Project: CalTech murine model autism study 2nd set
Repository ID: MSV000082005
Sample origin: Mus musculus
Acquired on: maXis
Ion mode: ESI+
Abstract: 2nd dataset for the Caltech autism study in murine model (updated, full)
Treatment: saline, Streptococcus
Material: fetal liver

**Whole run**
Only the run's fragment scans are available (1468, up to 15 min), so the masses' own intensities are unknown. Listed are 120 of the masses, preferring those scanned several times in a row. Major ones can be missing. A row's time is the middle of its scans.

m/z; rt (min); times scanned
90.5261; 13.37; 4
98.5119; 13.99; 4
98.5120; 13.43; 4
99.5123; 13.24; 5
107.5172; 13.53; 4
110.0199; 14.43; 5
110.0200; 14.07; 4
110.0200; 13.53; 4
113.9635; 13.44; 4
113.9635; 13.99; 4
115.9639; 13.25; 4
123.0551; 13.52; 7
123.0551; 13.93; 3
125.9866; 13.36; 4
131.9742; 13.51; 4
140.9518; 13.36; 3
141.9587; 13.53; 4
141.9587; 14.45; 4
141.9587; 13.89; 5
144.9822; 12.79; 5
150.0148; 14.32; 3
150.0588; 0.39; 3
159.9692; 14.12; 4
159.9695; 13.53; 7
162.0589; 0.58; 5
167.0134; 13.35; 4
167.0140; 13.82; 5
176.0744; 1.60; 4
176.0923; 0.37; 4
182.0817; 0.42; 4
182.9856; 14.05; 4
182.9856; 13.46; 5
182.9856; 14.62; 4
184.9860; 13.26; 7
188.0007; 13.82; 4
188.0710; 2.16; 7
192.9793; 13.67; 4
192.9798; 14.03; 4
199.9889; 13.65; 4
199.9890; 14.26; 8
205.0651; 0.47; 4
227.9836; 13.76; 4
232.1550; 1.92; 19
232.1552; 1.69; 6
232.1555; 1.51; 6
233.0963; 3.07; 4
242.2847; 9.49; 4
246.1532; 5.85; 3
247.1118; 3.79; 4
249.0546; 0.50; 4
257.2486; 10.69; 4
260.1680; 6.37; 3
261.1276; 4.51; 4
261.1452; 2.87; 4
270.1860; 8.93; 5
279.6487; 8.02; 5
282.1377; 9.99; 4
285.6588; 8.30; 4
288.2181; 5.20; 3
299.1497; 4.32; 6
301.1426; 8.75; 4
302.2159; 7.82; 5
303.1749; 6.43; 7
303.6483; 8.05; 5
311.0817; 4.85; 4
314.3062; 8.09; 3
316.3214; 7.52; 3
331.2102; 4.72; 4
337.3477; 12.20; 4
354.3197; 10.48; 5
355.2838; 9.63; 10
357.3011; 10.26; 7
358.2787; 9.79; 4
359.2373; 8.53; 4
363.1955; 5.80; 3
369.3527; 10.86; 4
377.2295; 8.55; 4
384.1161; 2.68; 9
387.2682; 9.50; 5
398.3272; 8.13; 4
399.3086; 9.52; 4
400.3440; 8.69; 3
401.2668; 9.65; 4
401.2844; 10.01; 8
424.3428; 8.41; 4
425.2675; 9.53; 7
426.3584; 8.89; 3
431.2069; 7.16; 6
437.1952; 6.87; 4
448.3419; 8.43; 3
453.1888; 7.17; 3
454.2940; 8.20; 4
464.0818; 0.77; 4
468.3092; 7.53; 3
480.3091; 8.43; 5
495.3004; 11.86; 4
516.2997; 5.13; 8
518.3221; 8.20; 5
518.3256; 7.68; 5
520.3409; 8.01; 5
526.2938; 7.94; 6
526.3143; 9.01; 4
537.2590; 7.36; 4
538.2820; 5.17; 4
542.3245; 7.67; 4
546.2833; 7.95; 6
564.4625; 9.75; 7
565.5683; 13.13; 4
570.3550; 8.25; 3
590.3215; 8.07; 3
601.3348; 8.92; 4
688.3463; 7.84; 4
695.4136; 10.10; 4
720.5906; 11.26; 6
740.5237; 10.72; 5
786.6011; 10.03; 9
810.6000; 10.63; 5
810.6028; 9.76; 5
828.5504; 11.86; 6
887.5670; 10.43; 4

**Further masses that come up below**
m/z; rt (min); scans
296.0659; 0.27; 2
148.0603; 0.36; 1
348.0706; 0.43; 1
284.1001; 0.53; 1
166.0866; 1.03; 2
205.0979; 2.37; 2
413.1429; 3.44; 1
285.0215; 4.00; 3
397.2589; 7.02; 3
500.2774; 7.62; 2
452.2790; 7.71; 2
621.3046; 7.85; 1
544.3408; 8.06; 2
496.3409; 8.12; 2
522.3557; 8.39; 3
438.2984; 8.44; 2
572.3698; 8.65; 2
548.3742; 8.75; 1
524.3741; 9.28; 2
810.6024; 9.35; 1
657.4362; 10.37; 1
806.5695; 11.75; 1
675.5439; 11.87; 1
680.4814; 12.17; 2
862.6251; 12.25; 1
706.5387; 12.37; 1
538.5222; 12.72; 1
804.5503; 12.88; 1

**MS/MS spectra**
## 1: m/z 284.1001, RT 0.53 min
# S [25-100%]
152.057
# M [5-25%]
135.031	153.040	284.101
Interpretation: [M+H]+ of C10H13N5O5; a weak lead is Guanosine, Nc1nc2c(ncn2C2OC(CO)C(O)C2O)c(=O)[nH]1 or something close to it.
Ranked candidates for C10H13N5O5 [M+H]+:
  Guanosine, Nc1nc2c(ncn2C2OC(CO)C(O)C2O)c(=O)[nH]1 (0.13)
  Crotonoside, Nc1nc(O)nc2c1ncn2C1OC(CO)C(O)C1O (0.05)
  none of these (0.82)
Annotated peaks:
  284.101 = C10H14N5O5+ (precursor)
  152.057 = C5H6N5O+ loss of C5H8O4
  135.031 = C5H3N4O+ loss of C5H11NO4

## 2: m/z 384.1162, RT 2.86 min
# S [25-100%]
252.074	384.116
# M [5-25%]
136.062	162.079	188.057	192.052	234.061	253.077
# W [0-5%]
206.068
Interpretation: Neutral formula C14H17N5O8 ([M+H]+); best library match S-N6-succinyladenosine, SMILES O=C(O)CC(Nc1ncnc2c1ncn2C1OC(CO)C(O)C1O)C(=O)O.
Annotated peaks:
  384.116 = C14H18N5O8+ (precursor)
  252.074 = C9H10N5O4+ loss of C5H8O4
  206.068 = C8H8N5O2+ loss of C6H10O6
  192.052 = C7H6N5O2+ loss of C7H12O6
  188.057 = C8H6N5O+ loss of C6H12O7
  136.062 = C5H6N5+ protonated adenine

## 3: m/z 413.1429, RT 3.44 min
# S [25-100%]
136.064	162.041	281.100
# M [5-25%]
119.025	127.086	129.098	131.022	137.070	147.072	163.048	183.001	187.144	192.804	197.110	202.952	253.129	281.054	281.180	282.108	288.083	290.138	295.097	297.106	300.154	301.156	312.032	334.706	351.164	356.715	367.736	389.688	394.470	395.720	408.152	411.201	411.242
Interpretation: [M+H]+ of C15H20N6O8; probably N6-Threonylcarbamoyladenosine, CC(O)C(NC(=O)Nc1ncnc2c1ncn2C1OC(CO)C(O)C1O)C(=O)O or a near isomer.
Ranked candidates for C15H20N6O8 [M+H]+:
  N6-Threonylcarbamoyladenosine, CC(O)C(NC(=O)Nc1ncnc2c1ncn2C1OC(CO)C(O)C1O)C(=O)O (0.45)
  CC(O)C(NC(=O)Nc1ncnc2c1ncn2C1(CO)OCC(O)C1O)C(=O)O (0.08)
  CC(O)C(NC(=O)Nc1ncnc2c1ncn2C1(O)COC(CO)C1O)C(=O)O (0.07)
  none of these (0.40)
Annotated peaks:
  297.106 = C8H17N4O8+ loss of C7H4N2
  288.083 = C10H14N3O7+ loss of C5H7N3O
  282.108 = C12H16N3O5+ loss of C3H5N3O3
  281.100 = C10H13N6O4+ loss of C5H8O4
  162.041 = C6H4N5O+
  136.064 = C7H8N2O+•

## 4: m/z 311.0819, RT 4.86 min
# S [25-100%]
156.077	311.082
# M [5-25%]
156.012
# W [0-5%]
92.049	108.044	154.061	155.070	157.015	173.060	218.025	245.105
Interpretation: C12H14N4O4S, seen as [M+H]+. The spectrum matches Sulfadimethoxine, COc1cc(NS(=O)(=O)c2ccc(N)cc2)nc(OC)n1 (MSI level 2). The spectrum does not separate it from Sulfadoxine (COc1ncnc(NS(=O)(=O)c2ccc(N)cc2)c1OC).
Annotated peaks:
  311.082 = C12H15N4O4S+ (precursor)
  218.025 = C9H6N4OS+•
  156.077 = C6H10N3O2+ loss of C6H5NO2S
  156.012 = C6H6NO2S+ loss of C6H9N3O2
  155.070 = C8H11O3+ loss of C4H4N4OS
  154.061 = C6H8N3O2+ loss of C6H7NO2S
  108.044 = C6H6NO+

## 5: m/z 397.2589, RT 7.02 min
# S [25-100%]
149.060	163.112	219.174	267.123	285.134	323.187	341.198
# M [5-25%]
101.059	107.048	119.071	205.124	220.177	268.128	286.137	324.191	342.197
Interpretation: [M+H]+ of C22H36O6; a weak lead is CC(C)(C)c1cc(CCC(=O)OCC(CO)(CO)CO)cc(C(C)(C)C)c1O or something close to it.
Ranked candidates for C22H36O6 [M+H]+:
  CC(C)(C)c1cc(CCC(=O)OCC(CO)(CO)CO)cc(C(C)(C)C)c1O (0.45)
  none of these (0.55)
Annotated peaks:
  341.198 = C18H29O6+ loss of C4H8
  323.187 = C18H27O5+ loss of C4H10O
  285.134 = C14H21O6+ loss of C8H16
  267.123 = C14H19O5+ loss of C8H18O
  219.174 = C15H23O+ loss of C7H14O5
  163.112 = C11H15O+
  149.060 = C9H9O2+
  119.071 = C5H11O3+

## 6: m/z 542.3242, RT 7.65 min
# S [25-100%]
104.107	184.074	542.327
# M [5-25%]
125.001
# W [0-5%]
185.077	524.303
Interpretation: LPC 20:5, C28H48NO7P, [M+H]+; lysophosphatidylcholine by its class-specific fragments. The chain is known only by its carbons and double bonds.
Annotated peaks:
  542.327 = C28H49NO7P+ (precursor)
  184.074 = C5H15NO4P+
  104.107 = C5H14NO+

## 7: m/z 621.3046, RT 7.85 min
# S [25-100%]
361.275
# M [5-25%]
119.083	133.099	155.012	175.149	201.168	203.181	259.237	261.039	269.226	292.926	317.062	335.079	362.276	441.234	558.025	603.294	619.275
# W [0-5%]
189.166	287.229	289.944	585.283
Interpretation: A weak lead: LPI 20:4, C29H49O12P, [M+H]+. A better scan would help confirm this.
Annotated peaks:
  603.294 = C29H48O11P+ loss of H2O
  585.283 = C29H46O10P+ loss of 2 H2O
  361.275 = C23H37O3+
  317.062 = C9H18O10P+
  269.226 = C20H29+
  261.039 = C13H9O6+
  175.149 = C13H19+

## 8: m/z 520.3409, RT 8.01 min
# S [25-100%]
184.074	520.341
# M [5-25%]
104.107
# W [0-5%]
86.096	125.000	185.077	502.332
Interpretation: Fragments are those of a lysophosphatidylcholine. Mass fits LPC 18:2, C26H50NO7P, as [M+H]+.
Annotated peaks:
  520.341 = C26H51NO7P+ (precursor)
  502.332 = C26H49NO6P+ loss of H2O
  184.074 = C5H15NO4P+
  125.000 = C2H6O4P+
  104.107 = C5H14NO+
  86.096 = C5H12N+

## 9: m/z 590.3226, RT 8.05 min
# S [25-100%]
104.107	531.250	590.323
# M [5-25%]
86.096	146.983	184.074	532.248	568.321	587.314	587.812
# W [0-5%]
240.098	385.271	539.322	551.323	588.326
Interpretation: Probably LPC 22:6, C30H50NO7P, as [M+Na]+.
Annotated peaks:
  590.323 = C30H50NNaO7P+ (precursor)
  531.250 = C27H41NaO7P+ loss of C3H9N
  146.983 = C2H5NaO4P+
  104.107 = C5H14NO+
  86.096 = C5H12N+

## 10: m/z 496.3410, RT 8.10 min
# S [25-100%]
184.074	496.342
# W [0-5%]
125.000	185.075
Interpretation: Lipid: LPC 16:0 (C24H50NO7P, [M+H]+).
Annotated peaks:
  496.342 = C24H51NO7P+ (precursor)
  184.074 = C5H15NO4P+
  125.000 = C2H6O4P+

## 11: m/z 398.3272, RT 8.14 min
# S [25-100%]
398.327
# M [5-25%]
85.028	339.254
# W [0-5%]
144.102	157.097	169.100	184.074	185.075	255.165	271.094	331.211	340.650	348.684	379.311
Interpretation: [M+H]+ of CAR 16:1, C23H43NO4 (rule-based lipid annotation). Double-bond position and branching are not determined.
Annotated peaks:
  398.327 = C23H44NO4+ (precursor)
  339.254 = C20H35O4+ loss of C3H9N
  144.102 = C7H14NO2+
  85.028 = C4H5O2+

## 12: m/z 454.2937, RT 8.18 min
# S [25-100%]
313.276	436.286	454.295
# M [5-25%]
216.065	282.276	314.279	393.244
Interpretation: Level 3: LPE 16:0 | C21H44NO7P | [M+H]+. The spectrum gives chain length, not branching or attachment site.
Annotated peaks:
  454.295 = C21H45NO7P+ (precursor)
  313.276 = C19H37O3+ loss of C2H8NO4P

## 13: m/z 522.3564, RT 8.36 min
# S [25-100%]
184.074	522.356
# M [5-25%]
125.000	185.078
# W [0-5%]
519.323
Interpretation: Level 3: LPC 18:1 | C26H52NO7P | [M+H]+. Double-bond position and branching are not determined.
Annotated peaks:
  522.356 = C26H53NO7P+ (precursor)
  184.074 = C5H15NO4P+
  125.000 = C2H6O4P+

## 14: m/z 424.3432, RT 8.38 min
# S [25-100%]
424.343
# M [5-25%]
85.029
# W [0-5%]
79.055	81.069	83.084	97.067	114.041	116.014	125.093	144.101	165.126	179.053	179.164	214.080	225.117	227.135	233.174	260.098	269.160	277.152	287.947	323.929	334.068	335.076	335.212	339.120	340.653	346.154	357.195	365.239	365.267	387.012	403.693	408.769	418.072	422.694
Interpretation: Fragments are those of a acylcarnitine. Mass fits CAR 18:2, C25H45NO4, as [M+H]+.
Annotated peaks:
  424.343 = C25H46NO4+ (precursor)
  365.267 = C22H37O4+ loss of C3H9N
  233.174 = C12H25O4+ loss of C13H21N
  85.029 = C4H5O2+
  81.069 = C6H9+

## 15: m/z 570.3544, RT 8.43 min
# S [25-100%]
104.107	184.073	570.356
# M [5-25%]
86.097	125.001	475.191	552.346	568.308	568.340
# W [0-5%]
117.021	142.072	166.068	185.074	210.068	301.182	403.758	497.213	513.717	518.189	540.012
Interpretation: Fragments are those of a lysophosphatidylcholine. Mass fits LPC 22:5, C30H52NO7P, as [M+H]+.
Annotated peaks:
  570.356 = C30H53NO7P+ (precursor)
  552.346 = C30H51NO6P+ loss of H2O
  184.073 = C5H15NO4P+
  104.107 = C5H14NO+
  86.097 = C5H12N+

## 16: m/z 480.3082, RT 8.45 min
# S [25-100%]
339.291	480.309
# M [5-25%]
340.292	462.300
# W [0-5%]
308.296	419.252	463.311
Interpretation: [M+H]+ of LPE 18:1, C23H46NO7P (rule-based lipid annotation). The chain is known only by its carbons and double bonds.
Annotated peaks:
  480.309 = C23H47NO7P+ (precursor)
  462.300 = C23H45NO6P+ loss of H2O
  339.291 = C21H39O3+ loss of C2H8NO4P
  308.296 = C20H38NO+ loss of C3H9O6P

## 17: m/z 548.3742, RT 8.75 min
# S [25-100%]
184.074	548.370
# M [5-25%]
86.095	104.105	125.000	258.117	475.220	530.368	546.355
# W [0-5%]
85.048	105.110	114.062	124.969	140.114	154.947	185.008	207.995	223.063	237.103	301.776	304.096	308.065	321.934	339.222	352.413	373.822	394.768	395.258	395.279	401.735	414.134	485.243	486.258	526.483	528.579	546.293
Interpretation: A weak lead: LPC 20:2, C28H54NO7P, [M+H]+.
Annotated peaks:
  548.370 = C28H55NO7P+ (precursor)
  395.258 = C19H40O6P+ loss of C9H15NO
  184.074 = C5H15NO4P+
  125.000 = C2H6O4P+

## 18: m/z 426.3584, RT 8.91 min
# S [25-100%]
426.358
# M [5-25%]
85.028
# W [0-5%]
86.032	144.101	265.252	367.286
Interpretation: Fragments are those of a acylcarnitine. Mass fits CAR 18:1, C25H47NO4, as [M+H]+. The chain is known only by its carbons and double bonds.
Annotated peaks:
  426.358 = C25H48NO4+ (precursor)
  367.286 = C22H39O4+ loss of C3H9N
  265.252 = C18H33O+ loss of C7H15NO3
  85.028 = C4H5O2+

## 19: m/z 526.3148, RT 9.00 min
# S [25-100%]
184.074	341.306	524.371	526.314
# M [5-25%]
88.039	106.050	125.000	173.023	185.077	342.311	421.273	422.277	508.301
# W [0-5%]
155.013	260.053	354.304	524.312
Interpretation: [M+H]+ of LPS 18:0, C24H48NO9P.
Annotated peaks:
  421.273 = C21H42O6P+ loss of C3H7NO3
  341.306 = C21H41O3+ loss of C3H8NO6P
  260.053 = C6H15NO8P+
  184.074 = C5H15NO4P+
  125.000 = C2H6O4P+
  106.050 = C3H8NO3+
  88.039 = C3H6NO2+

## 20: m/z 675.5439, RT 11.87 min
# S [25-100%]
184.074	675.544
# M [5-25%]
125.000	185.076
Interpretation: Level 3: SM 32:1;O2 | C37H75N2O6P | [M+H]+.
Annotated peaks:
  675.544 = C37H76N2O6P+ (precursor)
  184.074 = C5H15NO4P+
  125.000 = C2H6O4P+

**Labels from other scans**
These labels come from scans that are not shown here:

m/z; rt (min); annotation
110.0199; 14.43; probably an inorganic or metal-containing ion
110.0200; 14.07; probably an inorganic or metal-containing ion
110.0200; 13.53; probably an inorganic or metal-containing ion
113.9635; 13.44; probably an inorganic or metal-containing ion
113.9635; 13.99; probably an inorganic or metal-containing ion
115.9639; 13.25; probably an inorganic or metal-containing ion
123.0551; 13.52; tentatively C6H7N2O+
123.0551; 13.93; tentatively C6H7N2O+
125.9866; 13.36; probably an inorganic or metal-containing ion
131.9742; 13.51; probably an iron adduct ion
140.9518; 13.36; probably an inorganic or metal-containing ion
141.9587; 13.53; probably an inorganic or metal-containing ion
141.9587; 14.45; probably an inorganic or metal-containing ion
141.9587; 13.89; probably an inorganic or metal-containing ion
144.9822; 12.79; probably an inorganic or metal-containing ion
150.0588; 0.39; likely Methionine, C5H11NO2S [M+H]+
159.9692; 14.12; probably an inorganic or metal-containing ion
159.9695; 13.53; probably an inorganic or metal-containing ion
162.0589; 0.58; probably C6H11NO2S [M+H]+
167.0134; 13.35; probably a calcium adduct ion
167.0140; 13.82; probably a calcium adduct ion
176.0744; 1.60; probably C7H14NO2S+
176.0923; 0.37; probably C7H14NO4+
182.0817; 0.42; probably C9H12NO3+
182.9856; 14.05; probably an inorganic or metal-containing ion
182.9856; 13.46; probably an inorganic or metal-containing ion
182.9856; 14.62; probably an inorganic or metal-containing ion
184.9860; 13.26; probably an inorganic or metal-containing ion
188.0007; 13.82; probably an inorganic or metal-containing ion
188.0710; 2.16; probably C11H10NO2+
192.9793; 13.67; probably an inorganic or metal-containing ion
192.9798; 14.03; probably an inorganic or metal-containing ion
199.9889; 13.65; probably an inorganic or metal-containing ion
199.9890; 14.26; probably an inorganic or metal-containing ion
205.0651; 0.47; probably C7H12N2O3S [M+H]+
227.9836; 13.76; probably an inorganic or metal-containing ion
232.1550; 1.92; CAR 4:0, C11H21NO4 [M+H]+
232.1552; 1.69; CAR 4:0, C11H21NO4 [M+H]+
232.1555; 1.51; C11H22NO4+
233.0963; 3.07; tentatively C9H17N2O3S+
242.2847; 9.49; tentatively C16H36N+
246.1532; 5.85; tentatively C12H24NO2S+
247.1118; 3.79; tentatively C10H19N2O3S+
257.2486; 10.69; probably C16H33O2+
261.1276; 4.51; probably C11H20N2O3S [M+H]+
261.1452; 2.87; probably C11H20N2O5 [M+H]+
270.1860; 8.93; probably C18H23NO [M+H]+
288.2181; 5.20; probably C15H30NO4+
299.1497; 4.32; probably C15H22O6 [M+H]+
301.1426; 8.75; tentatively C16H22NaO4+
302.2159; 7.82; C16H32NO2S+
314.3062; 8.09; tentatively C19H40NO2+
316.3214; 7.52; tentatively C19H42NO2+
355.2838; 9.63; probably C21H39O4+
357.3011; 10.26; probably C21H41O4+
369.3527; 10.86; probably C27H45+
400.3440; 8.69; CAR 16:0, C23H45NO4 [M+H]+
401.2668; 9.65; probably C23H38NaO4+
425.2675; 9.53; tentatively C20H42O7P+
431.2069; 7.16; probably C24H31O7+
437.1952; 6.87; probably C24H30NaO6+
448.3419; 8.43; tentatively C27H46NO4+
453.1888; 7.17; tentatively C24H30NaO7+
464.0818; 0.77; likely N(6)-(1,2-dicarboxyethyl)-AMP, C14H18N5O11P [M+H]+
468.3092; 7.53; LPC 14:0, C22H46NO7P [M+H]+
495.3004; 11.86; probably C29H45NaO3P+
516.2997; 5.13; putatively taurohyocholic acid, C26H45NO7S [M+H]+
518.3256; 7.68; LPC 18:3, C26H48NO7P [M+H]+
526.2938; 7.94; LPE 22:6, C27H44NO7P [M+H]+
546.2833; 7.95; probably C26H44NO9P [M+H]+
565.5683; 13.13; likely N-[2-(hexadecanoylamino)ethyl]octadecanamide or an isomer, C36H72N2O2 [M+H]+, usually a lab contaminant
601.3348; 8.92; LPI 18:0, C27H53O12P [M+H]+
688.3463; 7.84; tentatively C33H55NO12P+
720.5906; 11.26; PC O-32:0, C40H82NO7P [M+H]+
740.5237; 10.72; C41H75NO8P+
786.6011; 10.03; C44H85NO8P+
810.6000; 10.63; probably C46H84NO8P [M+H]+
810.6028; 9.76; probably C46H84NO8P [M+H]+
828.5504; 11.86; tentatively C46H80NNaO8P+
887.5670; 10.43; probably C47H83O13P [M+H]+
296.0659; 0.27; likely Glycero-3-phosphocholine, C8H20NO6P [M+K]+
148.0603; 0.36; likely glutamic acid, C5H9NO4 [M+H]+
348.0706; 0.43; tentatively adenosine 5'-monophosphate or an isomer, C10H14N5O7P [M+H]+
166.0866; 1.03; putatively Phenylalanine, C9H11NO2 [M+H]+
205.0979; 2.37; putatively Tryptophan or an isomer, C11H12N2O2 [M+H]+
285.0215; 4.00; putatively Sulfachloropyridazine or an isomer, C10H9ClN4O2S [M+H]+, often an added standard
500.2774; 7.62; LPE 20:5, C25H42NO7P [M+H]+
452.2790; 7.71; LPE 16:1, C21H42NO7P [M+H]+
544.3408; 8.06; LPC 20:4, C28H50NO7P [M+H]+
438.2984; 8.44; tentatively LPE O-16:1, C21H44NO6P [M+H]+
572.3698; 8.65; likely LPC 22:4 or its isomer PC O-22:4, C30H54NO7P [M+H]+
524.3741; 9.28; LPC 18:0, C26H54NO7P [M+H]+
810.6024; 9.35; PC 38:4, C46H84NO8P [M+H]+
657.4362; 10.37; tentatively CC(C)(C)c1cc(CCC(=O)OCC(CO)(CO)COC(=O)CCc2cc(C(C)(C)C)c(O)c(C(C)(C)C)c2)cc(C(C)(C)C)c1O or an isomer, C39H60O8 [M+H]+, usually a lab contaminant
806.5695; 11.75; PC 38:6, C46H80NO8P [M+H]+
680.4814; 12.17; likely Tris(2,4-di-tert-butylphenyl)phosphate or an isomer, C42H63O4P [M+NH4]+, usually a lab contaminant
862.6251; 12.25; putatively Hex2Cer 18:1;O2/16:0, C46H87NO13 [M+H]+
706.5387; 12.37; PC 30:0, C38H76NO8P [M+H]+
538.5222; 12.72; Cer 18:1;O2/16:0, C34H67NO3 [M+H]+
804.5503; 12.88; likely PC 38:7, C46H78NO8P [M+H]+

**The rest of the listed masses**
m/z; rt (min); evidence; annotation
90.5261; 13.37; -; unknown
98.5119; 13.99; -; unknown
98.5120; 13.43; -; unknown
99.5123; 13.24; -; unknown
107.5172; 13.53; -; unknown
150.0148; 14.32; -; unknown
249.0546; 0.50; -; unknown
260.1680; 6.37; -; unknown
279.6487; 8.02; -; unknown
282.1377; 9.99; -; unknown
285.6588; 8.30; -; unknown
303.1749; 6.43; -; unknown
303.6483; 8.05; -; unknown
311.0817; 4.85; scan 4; putatively Sulfadimethoxine or an isomer, C12H14N4O4S [M+H]+, often an added standard
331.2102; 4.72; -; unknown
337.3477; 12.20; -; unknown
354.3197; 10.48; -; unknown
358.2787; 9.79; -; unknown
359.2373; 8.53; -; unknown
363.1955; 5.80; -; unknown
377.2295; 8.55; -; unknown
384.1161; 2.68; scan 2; putatively S-N6-succinyladenosine, C14H17N5O8 [M+H]+
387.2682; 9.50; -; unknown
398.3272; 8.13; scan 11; CAR 16:1, C23H43NO4 [M+H]+
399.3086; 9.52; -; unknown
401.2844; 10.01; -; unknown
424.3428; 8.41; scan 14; CAR 18:2, C25H45NO4 [M+H]+
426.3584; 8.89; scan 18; CAR 18:1, C25H47NO4 [M+H]+
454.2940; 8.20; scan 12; LPE 16:0, C21H44NO7P [M+H]+
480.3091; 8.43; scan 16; LPE 18:1, C23H46NO7P [M+H]+
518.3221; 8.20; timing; probably [M+Na]+ of the molecule that gives 496.3409 (LPC 16:0)
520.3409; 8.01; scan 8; LPC 18:2, C26H50NO7P [M+H]+
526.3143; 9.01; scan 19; LPS 18:0, C24H48NO9P [M+H]+
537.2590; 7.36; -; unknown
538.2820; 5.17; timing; probably [M+Na]+ of the molecule that gives 516.2997 (putatively taurohyocholic acid)
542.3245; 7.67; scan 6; LPC 20:5, C28H48NO7P [M+H]+
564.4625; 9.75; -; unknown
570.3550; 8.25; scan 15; LPC 22:5, C30H52NO7P [M+H]+
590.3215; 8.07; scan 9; likely LPC 22:6, C30H50NO7P [M+Na]+
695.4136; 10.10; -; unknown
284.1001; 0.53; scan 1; tentatively Guanosine or an isomer, C10H13N5O5 [M+H]+
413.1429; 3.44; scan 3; likely N6-Threonylcarbamoyladenosine or an isomer, C15H20N6O8 [M+H]+
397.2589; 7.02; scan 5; tentatively CC(C)(C)c1cc(CCC(=O)OCC(CO)(CO)CO)cc(C(C)(C)C)c1O or an isomer, C22H36O6 [M+H]+, usually a lab contaminant
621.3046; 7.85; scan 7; tentatively LPI 20:4, C29H49O12P [M+H]+
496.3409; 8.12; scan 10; LPC 16:0, C24H50NO7P [M+H]+
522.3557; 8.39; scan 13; LPC 18:1, C26H52NO7P [M+H]+
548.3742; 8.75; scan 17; tentatively LPC 20:2, C28H54NO7P [M+H]+
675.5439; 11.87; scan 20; SM 32:1;O2, C37H75N2O6P [M+H]+

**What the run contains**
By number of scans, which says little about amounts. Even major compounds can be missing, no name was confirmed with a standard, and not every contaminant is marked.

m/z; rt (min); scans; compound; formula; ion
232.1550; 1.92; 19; CAR 4:0; C11H21NO4; [M+H]+
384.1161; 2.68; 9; putatively S-N6-succinyladenosine; C14H17N5O8; [M+H]+
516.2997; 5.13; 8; putatively taurohyocholic acid; C26H45NO7S; [M+H]+
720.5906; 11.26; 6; PC O-32:0; C40H82NO7P; [M+H]+
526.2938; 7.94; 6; LPE 22:6; C27H44NO7P; [M+H]+
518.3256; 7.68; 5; LPC 18:3; C26H48NO7P; [M+H]+
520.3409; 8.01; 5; LPC 18:2; C26H50NO7P; [M+H]+
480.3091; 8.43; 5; LPE 18:1; C23H46NO7P; [M+H]+
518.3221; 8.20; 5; LPC 16:0; C24H50NO7P; probably [M+Na]+
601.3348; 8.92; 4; LPI 18:0; C27H53O12P; [M+H]+
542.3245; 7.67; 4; LPC 20:5; C28H48NO7P; [M+H]+
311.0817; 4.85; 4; putatively Sulfadimethoxine or an isomer, often an added standard; C12H14N4O4S; [M+H]+
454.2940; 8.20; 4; LPE 16:0; C21H44NO7P; [M+H]+
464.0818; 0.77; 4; likely N(6)-(1,2-dicarboxyethyl)-AMP; C14H18N5O11P; [M+H]+
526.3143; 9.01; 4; LPS 18:0; C24H48NO9P; [M+H]+
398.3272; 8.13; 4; CAR 16:1; C23H43NO4; [M+H]+
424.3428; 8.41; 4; CAR 18:2; C25H45NO4; [M+H]+
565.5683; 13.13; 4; likely N-[2-(hexadecanoylamino)ethyl]octadecanamide or an isomer, usually a lab contaminant; C36H72N2O2; [M+H]+
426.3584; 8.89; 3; CAR 18:1; C25H47NO4; [M+H]+
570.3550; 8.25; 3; LPC 22:5; C30H52NO7P; [M+H]+
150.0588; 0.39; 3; likely Methionine; C5H11NO2S; [M+H]+
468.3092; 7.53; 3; LPC 14:0; C22H46NO7P; [M+H]+
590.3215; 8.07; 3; likely LPC 22:6; C30H50NO7P; [M+Na]+
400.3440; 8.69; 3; CAR 16:0; C23H45NO4; [M+H]+
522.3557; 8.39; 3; LPC 18:1; C26H52NO7P; [M+H]+
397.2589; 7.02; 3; tentatively CC(C)(C)c1cc(CCC(=O)OCC(CO)(CO)CO)cc(C(C)(C)C)c1O or an isomer, usually a lab contaminant; C22H36O6; [M+H]+
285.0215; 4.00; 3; putatively Sulfachloropyridazine or an isomer, often an added standard; C10H9ClN4O2S; [M+H]+
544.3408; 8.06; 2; LPC 20:4; C28H50NO7P; [M+H]+
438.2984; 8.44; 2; tentatively LPE O-16:1; C21H44NO6P; [M+H]+
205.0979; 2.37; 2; putatively Tryptophan or an isomer; C11H12N2O2; [M+H]+
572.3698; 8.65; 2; likely LPC 22:4 or its isomer PC O-22:4; C30H54NO7P; [M+H]+
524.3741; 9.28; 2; LPC 18:0; C26H54NO7P; [M+H]+
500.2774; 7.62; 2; LPE 20:5; C25H42NO7P; [M+H]+
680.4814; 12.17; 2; likely Tris(2,4-di-tert-butylphenyl)phosphate or an isomer, usually a lab contaminant; C42H63O4P; [M+NH4]+
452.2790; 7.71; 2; LPE 16:1; C21H42NO7P; [M+H]+
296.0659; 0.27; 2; likely Glycero-3-phosphocholine; C8H20NO6P; [M+K]+
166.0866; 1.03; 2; putatively Phenylalanine; C9H11NO2; [M+H]+
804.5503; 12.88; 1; likely PC 38:7; C46H78NO8P; [M+H]+
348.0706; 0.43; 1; tentatively adenosine 5'-monophosphate or an isomer; C10H14N5O7P; [M+H]+
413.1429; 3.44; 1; likely N6-Threonylcarbamoyladenosine or an isomer; C15H20N6O8; [M+H]+
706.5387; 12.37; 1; PC 30:0; C38H76NO8P; [M+H]+
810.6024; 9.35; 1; PC 38:4; C46H84NO8P; [M+H]+
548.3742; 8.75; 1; tentatively LPC 20:2; C28H54NO7P; [M+H]+
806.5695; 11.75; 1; PC 38:6; C46H80NO8P; [M+H]+
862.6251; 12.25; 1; putatively Hex2Cer 18:1;O2/16:0; C46H87NO13; [M+H]+
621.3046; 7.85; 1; tentatively LPI 20:4; C29H49O12P; [M+H]+
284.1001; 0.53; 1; tentatively Guanosine or an isomer; C10H13N5O5; [M+H]+
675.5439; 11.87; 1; SM 32:1;O2; C37H75N2O6P; [M+H]+
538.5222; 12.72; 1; Cer 18:1;O2/16:0; C34H67NO3; [M+H]+
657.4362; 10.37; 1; tentatively CC(C)(C)c1cc(CCC(=O)OCC(CO)(CO)COC(=O)CCc2cc(C(C)(C)C)c(O)c(C(C)(C)C)c2)cc(C(C)(C)C)c1O or an isomer, usually a lab contaminant; C39H60O8; [M+H]+
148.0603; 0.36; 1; likely glutamic acid; C5H9NO4; [M+H]+